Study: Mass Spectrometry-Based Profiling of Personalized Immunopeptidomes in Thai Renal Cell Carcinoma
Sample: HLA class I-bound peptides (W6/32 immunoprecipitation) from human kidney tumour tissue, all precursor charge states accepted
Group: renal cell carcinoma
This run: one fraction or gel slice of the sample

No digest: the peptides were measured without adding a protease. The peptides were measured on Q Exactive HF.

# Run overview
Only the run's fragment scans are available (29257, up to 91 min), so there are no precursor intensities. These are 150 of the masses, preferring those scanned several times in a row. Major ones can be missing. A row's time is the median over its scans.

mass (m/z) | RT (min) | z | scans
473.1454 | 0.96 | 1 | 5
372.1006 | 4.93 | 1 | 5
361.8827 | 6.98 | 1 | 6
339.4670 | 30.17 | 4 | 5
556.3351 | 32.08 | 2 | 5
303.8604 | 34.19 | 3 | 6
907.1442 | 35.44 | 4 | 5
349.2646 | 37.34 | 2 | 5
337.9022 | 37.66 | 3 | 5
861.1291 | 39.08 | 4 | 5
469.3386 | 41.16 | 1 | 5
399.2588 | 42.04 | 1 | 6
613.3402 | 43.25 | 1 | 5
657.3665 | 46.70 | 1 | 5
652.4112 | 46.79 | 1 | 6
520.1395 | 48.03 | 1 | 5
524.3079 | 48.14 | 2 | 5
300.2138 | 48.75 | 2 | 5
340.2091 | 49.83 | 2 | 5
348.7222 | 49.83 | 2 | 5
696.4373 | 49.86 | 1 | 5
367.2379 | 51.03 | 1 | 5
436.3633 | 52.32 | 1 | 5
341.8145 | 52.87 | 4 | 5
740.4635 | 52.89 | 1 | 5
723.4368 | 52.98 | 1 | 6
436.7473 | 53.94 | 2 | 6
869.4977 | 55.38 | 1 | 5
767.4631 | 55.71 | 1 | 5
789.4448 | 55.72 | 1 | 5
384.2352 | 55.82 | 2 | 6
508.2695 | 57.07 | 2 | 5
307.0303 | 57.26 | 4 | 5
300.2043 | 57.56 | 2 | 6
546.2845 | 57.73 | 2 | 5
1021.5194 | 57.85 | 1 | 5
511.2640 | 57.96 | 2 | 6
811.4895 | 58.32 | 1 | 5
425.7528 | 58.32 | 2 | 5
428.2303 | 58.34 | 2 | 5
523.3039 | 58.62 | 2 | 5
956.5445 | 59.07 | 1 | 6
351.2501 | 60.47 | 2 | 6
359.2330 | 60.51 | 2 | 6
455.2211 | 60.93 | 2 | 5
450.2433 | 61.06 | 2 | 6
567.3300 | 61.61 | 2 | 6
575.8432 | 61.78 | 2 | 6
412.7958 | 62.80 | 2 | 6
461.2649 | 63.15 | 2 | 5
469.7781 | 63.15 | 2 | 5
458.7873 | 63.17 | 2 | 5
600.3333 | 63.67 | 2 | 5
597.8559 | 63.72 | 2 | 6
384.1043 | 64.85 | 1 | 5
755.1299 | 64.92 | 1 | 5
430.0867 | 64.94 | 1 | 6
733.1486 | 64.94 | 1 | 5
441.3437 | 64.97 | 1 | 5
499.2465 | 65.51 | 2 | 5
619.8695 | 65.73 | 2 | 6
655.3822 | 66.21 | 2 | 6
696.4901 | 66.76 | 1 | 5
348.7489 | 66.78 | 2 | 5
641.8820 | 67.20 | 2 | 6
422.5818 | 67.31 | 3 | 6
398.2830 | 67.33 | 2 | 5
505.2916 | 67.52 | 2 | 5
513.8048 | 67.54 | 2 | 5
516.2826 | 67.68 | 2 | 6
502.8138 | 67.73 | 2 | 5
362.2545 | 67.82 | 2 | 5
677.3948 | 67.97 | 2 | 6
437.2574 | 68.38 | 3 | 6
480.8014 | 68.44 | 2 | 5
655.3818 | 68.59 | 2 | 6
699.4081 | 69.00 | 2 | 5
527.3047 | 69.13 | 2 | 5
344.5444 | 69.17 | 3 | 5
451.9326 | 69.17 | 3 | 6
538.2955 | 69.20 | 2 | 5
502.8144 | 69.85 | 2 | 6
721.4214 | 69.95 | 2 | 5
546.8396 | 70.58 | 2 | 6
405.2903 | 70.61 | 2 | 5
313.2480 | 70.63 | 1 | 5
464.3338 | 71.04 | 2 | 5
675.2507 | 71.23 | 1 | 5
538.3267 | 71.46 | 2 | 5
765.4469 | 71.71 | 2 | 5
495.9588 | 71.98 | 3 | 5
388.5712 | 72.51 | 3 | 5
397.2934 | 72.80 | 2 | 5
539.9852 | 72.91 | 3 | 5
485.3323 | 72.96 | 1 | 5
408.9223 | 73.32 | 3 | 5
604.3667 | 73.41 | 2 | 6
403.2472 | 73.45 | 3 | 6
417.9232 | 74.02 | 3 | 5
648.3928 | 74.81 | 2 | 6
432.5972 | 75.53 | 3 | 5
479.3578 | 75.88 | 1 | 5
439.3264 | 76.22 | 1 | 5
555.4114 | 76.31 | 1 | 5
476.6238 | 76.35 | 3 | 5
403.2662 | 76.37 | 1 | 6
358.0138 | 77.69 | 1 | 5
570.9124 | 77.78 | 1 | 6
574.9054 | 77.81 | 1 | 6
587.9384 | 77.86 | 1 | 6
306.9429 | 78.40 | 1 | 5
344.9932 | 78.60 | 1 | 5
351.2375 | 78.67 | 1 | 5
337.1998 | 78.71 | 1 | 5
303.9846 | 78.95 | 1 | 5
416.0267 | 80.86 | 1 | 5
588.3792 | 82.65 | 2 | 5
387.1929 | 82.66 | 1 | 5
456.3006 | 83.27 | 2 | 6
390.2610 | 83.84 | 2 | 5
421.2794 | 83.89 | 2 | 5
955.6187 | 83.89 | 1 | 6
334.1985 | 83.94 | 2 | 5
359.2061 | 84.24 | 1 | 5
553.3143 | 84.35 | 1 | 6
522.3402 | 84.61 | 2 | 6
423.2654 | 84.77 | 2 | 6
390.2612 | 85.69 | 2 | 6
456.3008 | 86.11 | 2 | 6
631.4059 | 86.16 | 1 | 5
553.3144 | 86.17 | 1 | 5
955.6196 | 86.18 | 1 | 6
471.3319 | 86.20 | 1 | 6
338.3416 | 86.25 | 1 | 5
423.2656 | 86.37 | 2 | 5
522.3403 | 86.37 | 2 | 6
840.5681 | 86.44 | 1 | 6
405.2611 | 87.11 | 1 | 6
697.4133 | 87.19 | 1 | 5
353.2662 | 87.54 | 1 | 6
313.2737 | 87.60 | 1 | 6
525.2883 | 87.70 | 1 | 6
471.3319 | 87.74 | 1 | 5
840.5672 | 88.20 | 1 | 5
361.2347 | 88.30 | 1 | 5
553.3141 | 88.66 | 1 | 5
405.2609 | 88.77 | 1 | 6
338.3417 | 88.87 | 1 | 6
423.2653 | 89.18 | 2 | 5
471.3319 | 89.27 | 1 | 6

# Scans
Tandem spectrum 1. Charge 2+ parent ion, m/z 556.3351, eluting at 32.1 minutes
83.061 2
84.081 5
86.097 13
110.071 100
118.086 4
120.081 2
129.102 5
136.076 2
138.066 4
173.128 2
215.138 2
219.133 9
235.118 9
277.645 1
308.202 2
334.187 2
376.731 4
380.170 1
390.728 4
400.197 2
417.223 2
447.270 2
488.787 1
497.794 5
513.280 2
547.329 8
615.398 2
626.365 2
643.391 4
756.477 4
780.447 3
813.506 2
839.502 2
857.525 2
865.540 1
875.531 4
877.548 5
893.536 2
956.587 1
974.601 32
Identified fragments: Imm-L/I (86.10) | Imm-H (110.07) | y1 (118.09) | Imm-Y (136.08) | LT internal (215.14) | y2 (219.13) | b2 (235.12) | b4 2+ (277.65) | b5 2+ (334.19) | b3-H2O (380.17) | b6 2+ (390.73) | PYR internal (417.22) | b7 2+ (447.27) | b8-H2O 2+ (488.79) | b8 2+ (497.79) | precursor-H2O 2+ (547.33) | PYRLI internal (643.39) | PYRLIL internal (756.48) | b6 (780.45) | a7 (865.54) | b7-H2O (875.53) | y7 (877.55) | b7 (893.54) | y8-H2O (956.59) | y8 (974.60)
Possible peptides:
- HPYRLILTV [very high, 99%]

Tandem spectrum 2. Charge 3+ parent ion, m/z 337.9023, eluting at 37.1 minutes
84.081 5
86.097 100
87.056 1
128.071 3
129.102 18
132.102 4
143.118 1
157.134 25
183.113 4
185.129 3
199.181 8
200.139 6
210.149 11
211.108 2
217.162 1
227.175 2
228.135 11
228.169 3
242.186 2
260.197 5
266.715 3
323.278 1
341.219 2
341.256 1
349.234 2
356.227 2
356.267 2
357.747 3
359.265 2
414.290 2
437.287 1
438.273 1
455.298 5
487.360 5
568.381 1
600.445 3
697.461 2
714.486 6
Identified fragments: Imm-K-NH3 (84.08) | Imm-L/I (86.10) | Imm-N (87.06) | y1 (132.10) | a2 (157.13) | b2 (185.13) | LL-CO internal (199.18) | LN-CO internal (200.14) | LL internal (227.18) | LN internal (228.14) | KV internal (228.17) | y2-H2O (242.19) | y2 (260.20) | LLN internal (341.22) | y3-H2O (341.26) | y6-NH3 2+ (349.23) | NIK internal (356.23) | KVK internal (356.27) | y6 2+ (357.75) | y3 (359.27) | y7 2+ (414.29) | NIKV internal (455.30) | y4 (487.36) | y5 (600.45) | y6-NH3 (697.46) | y6 (714.49)
Possible peptides:
- ALLNIKVKL [very high, 99%]

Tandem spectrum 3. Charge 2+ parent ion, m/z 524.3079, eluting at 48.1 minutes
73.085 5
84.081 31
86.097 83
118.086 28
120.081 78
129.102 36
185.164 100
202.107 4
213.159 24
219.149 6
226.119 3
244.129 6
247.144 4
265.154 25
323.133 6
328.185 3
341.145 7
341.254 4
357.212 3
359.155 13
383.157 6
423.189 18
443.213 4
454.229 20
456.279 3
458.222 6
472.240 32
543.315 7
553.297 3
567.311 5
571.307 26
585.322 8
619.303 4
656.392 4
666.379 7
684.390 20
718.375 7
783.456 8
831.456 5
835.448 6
Identified fragments: Imm-K-NH3 (84.08) | Imm-L/I (86.10) | y1 (118.09) | Imm-F (120.08) | a2 (185.16) | b2 (213.16) | DK internal (244.13) | y2-H2O (247.14) | y2 (265.15) | b3 (328.19) | KLV internal (341.25) | DKL internal (357.21) | DDK internal (359.16) | b4 (443.21) | DKLV internal (456.28) | LDDK internal (472.24) | a5 (543.32) | b5-H2O (553.30) | b5 (571.31) | a6 (656.39) | b6-H2O (666.38) | b6 (684.39) | b7 (783.46) | y7 (835.45)
Possible peptides:
- VLDDKLVFV [very high, 99%]

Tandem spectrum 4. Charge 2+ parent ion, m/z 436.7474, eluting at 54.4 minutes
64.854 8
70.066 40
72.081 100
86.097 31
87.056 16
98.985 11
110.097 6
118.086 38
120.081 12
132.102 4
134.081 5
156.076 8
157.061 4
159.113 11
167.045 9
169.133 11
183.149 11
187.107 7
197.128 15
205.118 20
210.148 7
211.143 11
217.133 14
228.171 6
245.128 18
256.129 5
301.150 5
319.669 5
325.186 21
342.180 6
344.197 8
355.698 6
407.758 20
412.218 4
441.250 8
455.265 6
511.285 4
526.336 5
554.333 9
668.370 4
Identified fragments: Imm-P (70.07) | Imm-V (72.08) | Imm-L/I (86.10) | Imm-N (87.06) | y1 (118.09) | Imm-F (120.08) | a2 (169.13) | PL-CO internal (183.15) | y2-H2O (187.11) | b2 (197.13) | y2 (205.12) | PL internal (211.14) | PF-CO internal (217.13) | PF internal (245.13) | y3-H2O (301.15) | PLN internal (325.19) | PFP internal (342.18) | b3 (344.20) | PLNS internal (412.22) | b4 (441.25) | PFPL internal (455.27) | y5-H2O (511.29) | a5 (526.34) | b5 (554.33) | b6 (668.37)
Possible peptides:
- VPFPLNSV [very high, 98%]

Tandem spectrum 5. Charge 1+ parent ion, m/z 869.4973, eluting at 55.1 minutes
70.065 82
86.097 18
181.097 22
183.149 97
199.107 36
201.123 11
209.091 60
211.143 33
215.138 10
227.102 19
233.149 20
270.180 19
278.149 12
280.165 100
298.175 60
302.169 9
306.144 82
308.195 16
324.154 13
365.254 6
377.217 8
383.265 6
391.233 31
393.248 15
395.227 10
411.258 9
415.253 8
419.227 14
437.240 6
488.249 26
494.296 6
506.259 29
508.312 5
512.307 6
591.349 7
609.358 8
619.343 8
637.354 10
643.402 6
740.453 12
Identified fragments: Imm-P (70.07) | Imm-L/I (86.10) | a2 (199.11) | y2-H2O (215.14) | b2 (227.10) | y2 (233.15) | PLS-H2O internal (280.17) | PLS internal (298.18) | SLT internal (302.17) | PPL internal (308.20) | b3 (324.15) | PPLS internal (395.23) | PLSL internal (411.26) | y4-H2O (415.25) | b4-H2O (419.23) | b4 (437.24) | b5-H2O (506.26) | PPLSL internal (508.31) | PLSLT internal (512.31) | a6 (609.36) | b6-H2O (619.34) | b6 (637.35) | y6 (643.40) | y7 (740.45)
Possible peptides:
- EPPLSLTI [very high, 99%]

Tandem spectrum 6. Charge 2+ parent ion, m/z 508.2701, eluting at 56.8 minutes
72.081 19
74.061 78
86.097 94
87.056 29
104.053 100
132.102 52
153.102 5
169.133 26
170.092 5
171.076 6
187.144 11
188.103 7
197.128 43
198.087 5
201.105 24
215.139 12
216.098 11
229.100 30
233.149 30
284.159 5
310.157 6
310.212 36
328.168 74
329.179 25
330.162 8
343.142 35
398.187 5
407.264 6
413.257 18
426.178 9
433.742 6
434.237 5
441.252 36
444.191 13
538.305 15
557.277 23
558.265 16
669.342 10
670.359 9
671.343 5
Identified fragments: Imm-V (72.08) | Imm-T (74.06) | Imm-L/I (86.10) | Imm-N (87.06) | Imm-M (104.05) | y1 (132.10) | PV-CO internal (169.13) | NT-CO internal (188.10) | PV internal (197.13) | NT-H2O internal (198.09) | a2 (201.11) | y2-H2O (215.14) | NT internal (216.10) | b2 (229.10) | y2 (233.15) | b3-H2O (310.16) | PVI internal (310.21) | b3 (328.17) | y3-H2O (329.18) | y3-NH3 (330.16) | PMN internal (343.14) | PVIP internal (407.26) | a4 (413.26) | b4 (441.25) | PMNT internal (444.19) | b5 (538.31) | y5-H2O (557.28) | b6 (669.34) | y6-H2O (670.36) | y6-NH3 (671.34)
Possible peptides:
- MPVIPMNTI [very high, 99%]

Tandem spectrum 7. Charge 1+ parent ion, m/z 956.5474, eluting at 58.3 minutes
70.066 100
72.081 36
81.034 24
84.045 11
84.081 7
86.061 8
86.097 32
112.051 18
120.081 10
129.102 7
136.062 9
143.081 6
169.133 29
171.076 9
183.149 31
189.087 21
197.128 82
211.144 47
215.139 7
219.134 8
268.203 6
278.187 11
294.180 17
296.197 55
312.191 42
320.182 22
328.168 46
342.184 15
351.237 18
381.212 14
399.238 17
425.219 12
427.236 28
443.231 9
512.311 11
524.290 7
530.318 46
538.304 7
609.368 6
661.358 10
Identified fragments: Imm-P (70.07) | Imm-V (72.08) | Imm-L/I (86.10) | a2 (169.13) | TS-H2O internal (171.08) | PL-CO internal (183.15) | TS internal (189.09) | b2 (197.13) | PL internal (211.14) | LT internal (215.14) | y2 (219.13) | a3 (268.20) | PLT-H2O internal (294.18) | b3 (296.20) | PLT internal (312.19) | y3 (320.18) | PVM internal (328.17) | MPL internal (342.18) | PVMP internal (425.22) | b4 (427.24) | MPLT internal (443.23) | y5-H2O (512.31) | b5 (524.29) | y5 (530.32) | PVMPL internal (538.30) | y6 (661.36)
Possible peptides:
- VPVMPLTSI [very high, 99%]

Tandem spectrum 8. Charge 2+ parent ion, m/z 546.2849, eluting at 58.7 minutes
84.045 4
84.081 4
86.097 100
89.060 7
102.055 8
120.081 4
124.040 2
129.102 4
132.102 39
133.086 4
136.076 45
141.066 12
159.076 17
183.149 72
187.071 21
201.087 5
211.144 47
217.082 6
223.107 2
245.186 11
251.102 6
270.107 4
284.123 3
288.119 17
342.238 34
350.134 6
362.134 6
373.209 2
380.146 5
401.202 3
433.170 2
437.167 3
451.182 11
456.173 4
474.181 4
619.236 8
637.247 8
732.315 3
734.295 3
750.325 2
Identified fragments: Imm-E-H2O (84.05) | Imm-L/I (86.10) | Imm-E (102.06) | y1 (132.10) | Imm-Y (136.08) | a2 (159.08) | IP-CO internal (183.15) | b2 (187.07) | EA internal (201.09) | IP internal (211.14) | SE internal (217.08) | YS-CO internal (223.11) | y2 (245.19) | YS internal (251.10) | SEA-H2O internal (270.11) | SEA internal (288.12) | y3 (342.24) | b3 (350.13) | EYS-H2O internal (362.13) | EYS internal (380.15) | SEAI internal (401.20) | b4 (437.17) | YSEA internal (451.18) | b6-H2O (619.24) | b6 (637.25) | b7-H2O (732.32) | b7 (750.33)
Possible peptides:
- GEYSEAIPIL [very high, 99%]

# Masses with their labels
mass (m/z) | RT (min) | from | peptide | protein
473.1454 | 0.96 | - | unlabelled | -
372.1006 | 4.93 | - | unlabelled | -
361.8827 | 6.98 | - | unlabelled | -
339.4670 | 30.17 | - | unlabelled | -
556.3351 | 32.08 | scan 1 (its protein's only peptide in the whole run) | HPYRLILTV | TYK2 (rests on one peptide)
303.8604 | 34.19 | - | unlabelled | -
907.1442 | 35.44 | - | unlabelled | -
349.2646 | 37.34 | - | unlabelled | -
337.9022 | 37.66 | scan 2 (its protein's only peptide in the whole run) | ALLNIKVKL | KRT18 (or a close relative) (rests on one peptide)
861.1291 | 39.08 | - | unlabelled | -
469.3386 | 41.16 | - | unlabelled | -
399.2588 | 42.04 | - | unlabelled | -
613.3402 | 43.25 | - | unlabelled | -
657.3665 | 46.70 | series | likely a PEG-type polymer or detergent, one of a series with steps of C2H4O | -
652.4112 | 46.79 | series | likely a PEG-type polymer or detergent, one of a series with steps of C2H4O | -
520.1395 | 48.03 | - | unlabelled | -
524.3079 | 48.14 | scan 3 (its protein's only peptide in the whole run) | VLDDKLVFV | ANO6 (rests on one peptide)
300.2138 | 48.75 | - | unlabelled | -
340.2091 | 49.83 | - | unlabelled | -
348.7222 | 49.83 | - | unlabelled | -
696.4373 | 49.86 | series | likely a PEG-type polymer or detergent, one of a series with steps of C2H4O | -
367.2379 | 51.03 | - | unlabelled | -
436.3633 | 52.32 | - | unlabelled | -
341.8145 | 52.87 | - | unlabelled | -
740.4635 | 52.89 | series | likely a PEG-type polymer or detergent, one of a series with steps of C2H4O | -
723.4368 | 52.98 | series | likely a PEG-type polymer or detergent, one of a series with steps of C2H4O | -
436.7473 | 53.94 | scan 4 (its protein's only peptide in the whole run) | VPFPLNSV | PIGN (rests on one peptide)
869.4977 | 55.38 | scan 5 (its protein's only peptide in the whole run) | EPPLSLTI | ILF3 (rests on one peptide)
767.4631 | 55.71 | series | likely a PEG-type polymer or detergent, one of a series with steps of C2H4O | -
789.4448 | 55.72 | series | likely a PEG-type polymer or detergent, one of a series with steps of C2H4O | -
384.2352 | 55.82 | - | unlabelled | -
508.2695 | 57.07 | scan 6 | MPVIPMNTI | OGT
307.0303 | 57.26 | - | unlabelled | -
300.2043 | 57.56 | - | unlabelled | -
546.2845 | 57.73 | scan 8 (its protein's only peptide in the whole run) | GEYSEAIPIL | FKBP8 (rests on one peptide)
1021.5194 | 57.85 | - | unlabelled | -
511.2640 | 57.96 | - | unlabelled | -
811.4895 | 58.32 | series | likely a PEG-type polymer or detergent, one of a series with steps of C2H4O | -
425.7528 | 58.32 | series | likely a PEG-type polymer or detergent, one of a series with steps of C2H4O | -
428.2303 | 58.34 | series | likely a PEG-type polymer or detergent, one of a series with steps of C2H4O | -
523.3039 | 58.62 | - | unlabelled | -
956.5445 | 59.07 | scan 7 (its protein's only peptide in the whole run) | VPVMPLTSI | ZC3H7A (rests on one peptide)
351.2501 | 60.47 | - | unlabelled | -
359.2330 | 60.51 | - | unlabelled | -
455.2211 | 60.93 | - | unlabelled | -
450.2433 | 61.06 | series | likely a PEG-type polymer or detergent, one of a series with steps of C2H4O | -
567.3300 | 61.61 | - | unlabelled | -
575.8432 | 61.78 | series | likely a PEG-type polymer or detergent, one of a series with steps of C2H4O | -
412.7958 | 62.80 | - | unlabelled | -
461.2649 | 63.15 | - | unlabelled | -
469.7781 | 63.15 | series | likely a PEG-type polymer or detergent, one of a series with steps of C2H4O | -
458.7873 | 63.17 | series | likely a PEG-type polymer or detergent, one of a series with steps of C2H4O | -
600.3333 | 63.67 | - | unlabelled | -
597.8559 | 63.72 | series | likely a PEG-type polymer or detergent, one of a series with steps of C2H4O | -
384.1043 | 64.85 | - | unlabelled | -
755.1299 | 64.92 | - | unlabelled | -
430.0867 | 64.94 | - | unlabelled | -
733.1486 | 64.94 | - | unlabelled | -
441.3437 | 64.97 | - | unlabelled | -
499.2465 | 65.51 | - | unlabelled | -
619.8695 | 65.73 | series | likely a PEG-type polymer or detergent, one of a series with steps of C2H4O | -
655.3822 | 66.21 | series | likely a PEG-type polymer or detergent, one of a series with steps of C2H4O | -
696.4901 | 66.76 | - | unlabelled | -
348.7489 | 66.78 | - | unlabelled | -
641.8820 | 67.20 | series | likely a PEG-type polymer or detergent, one of a series with steps of C2H4O | -
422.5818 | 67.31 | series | likely a PEG-type polymer or detergent, one of a series with steps of C2H4O | -
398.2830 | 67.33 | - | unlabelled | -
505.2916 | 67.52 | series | likely a PEG-type polymer or detergent, one of a series with steps of C2H4O | -
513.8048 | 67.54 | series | likely a PEG-type polymer or detergent, one of a series with steps of C2H4O | -
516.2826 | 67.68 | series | likely a PEG-type polymer or detergent, one of a series with steps of C2H4O | -
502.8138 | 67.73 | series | likely a PEG-type polymer or detergent, one of a series with steps of C2H4O | -
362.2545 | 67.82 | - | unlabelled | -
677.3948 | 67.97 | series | likely a PEG-type polymer or detergent, one of a series with steps of C2H4O | -
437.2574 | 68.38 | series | likely a PEG-type polymer or detergent, one of a series with steps of C2H4O | -
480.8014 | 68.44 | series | likely a PEG-type polymer or detergent, one of a series with steps of C2H4O | -
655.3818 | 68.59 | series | likely a PEG-type polymer or detergent, one of a series with steps of C2H4O | -
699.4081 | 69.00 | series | likely a PEG-type polymer or detergent, one of a series with steps of C2H4O | -
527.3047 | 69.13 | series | likely a PEG-type polymer or detergent, one of a series with steps of C2H4O | -
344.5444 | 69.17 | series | likely a PEG-type polymer or detergent, one of a series with steps of C2H4O | -
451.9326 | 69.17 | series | likely a PEG-type polymer or detergent, one of a series with steps of C2H4O | -
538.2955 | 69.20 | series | likely a PEG-type polymer or detergent, one of a series with steps of C2H4O | -
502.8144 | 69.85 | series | likely a PEG-type polymer or detergent, one of a series with steps of C2H4O | -
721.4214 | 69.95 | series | likely a PEG-type polymer or detergent, one of a series with steps of C2H4O | -
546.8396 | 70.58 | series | likely a PEG-type polymer or detergent, one of a series with steps of C2H4O | -
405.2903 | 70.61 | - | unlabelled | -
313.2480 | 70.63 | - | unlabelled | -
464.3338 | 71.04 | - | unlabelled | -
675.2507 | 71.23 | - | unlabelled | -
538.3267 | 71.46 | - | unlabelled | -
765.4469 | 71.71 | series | likely a PEG-type polymer or detergent, one of a series with steps of C2H4O | -
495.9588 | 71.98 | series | likely a PEG-type polymer or detergent, one of a series with steps of C2H4O | -
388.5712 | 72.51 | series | likely a PEG-type polymer or detergent, one of a series with steps of C2H4O | -
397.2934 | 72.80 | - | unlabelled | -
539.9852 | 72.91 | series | likely a PEG-type polymer or detergent, one of a series with steps of C2H4O | -
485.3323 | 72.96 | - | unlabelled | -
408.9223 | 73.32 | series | likely a PEG-type polymer or detergent, one of a series with steps of C2H4O | -
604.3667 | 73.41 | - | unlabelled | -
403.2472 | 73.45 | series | likely a PEG-type polymer or detergent, one of a series with steps of C2H4O | -
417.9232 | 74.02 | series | likely a PEG-type polymer or detergent, one of a series with steps of C2H4O | -
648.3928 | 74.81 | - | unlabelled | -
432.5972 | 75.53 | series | likely a PEG-type polymer or detergent, one of a series with steps of C2H4O | -
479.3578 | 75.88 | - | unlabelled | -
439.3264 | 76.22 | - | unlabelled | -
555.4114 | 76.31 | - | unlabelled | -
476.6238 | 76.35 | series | likely a PEG-type polymer or detergent, one of a series with steps of C2H4O | -
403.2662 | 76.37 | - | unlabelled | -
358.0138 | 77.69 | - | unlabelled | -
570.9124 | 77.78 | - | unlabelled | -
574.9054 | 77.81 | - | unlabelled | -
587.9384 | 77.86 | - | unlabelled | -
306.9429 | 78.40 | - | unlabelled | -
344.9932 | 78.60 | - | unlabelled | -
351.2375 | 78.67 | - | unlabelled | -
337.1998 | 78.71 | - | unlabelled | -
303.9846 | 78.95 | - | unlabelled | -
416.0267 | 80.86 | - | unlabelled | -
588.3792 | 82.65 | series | likely a PEG-type polymer or detergent, one of a series with steps of C2H4O | -
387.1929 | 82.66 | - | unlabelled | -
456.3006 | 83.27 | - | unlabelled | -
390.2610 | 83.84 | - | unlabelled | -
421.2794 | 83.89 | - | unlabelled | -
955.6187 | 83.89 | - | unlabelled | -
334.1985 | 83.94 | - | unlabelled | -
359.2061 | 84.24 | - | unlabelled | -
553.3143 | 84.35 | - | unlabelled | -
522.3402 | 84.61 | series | likely a PEG-type polymer or detergent, one of a series with steps of C2H4O | -
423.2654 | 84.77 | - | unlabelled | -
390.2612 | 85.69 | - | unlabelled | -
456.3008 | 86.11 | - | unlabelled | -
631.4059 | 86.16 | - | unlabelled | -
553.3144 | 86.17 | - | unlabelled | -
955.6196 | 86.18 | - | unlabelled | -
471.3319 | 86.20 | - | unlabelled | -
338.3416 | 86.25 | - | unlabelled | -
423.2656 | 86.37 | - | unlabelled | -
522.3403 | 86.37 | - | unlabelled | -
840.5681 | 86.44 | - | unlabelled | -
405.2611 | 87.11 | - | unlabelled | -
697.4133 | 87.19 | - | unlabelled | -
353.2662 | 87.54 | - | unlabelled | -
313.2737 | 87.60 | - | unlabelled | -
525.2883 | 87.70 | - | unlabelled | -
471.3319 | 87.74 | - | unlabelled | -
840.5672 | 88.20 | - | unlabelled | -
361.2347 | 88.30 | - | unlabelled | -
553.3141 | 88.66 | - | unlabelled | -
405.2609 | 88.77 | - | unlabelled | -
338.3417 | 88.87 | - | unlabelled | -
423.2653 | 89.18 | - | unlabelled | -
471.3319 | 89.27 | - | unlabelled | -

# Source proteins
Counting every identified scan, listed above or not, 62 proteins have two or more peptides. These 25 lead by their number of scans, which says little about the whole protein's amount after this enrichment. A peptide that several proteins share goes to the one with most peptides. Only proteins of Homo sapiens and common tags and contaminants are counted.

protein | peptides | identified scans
UDP-N-acetylglucosamine--peptide N-acetylglucosaminyltransferase 110 kDa subunit (OGT, O15294) | 2 | 14
Nesprin-2 (SYNE2, Q8WXH0) | 3 | 9
Dynein light chain roadblock-type 1 (DYNLRB1, Q9NP97) | 2 | 8
Prolyl hydroxylase EGLN3 (EGLN3, Q9H6Z9) | 2 | 8
Translocon-associated protein subunit alpha (SSR1, P43307) | 2 | 8
E3 ubiquitin-protein ligase UBR4 (UBR4, Q5T4S7) | 2 | 7
Signal peptidase complex catalytic subunit SEC11C (SEC11C, Q9BY50) | 2 | 7
Cytoplasmic dynein 1 heavy chain 1 (DYNC1H1, Q14204) | 4 | 6
DNA damage-binding protein 1 (DDB1, Q16531) | 3 | 6
Low-density lipoprotein receptor-related protein 8 (LRP8, Q14114) (or a close relative) | 2 | 6
GAS2-like protein 3 (GAS2L3, Q86XJ1) | 3 | 4
Spectrin alpha chain, non-erythrocytic 1 (SPTAN1, Q13813) | 3 | 4
Guanine nucleotide-binding protein G(I)/G(S)/G(T) subunit beta-2 (GNB2, P62879) (or a close relative) | 2 | 4
Unconventional myosin-VI (MYO6, Q9UM54) | 2 | 4
Utrophin (UTRN, P46939) | 2 | 4
Complement C4-A (C4A, P0C0L4) (or a close relative) | 2 | 4
Multifunctional methyltransferase subunit TRM112-like protein (TRMT112, Q9UI30) | 2 | 4
Serine--tRNA ligase, cytoplasmic (SARS1, P49591) | 2 | 4
Zinc finger and BTB domain-containing protein 20 (ZBTB20, Q9HC78) | 2 | 4
Neuroblast differentiation-associated protein AHNAK (AHNAK, Q09666) | 3 | 3
Nesprin-1 (SYNE1, Q8NF91) | 3 | 3
ATP-dependent RNA helicase DHX15 (DHX15, O43143) | 2 | 3
Low-density lipoprotein receptor-related protein 2 (LRP2, P98164) | 2 | 3
Catenin alpha-1 (CTNNA1, P35221) (or a close relative) | 2 | 3
Proteasome adapter and scaffold protein ECM29 (ECPAS, Q5VYK3) | 2 | 3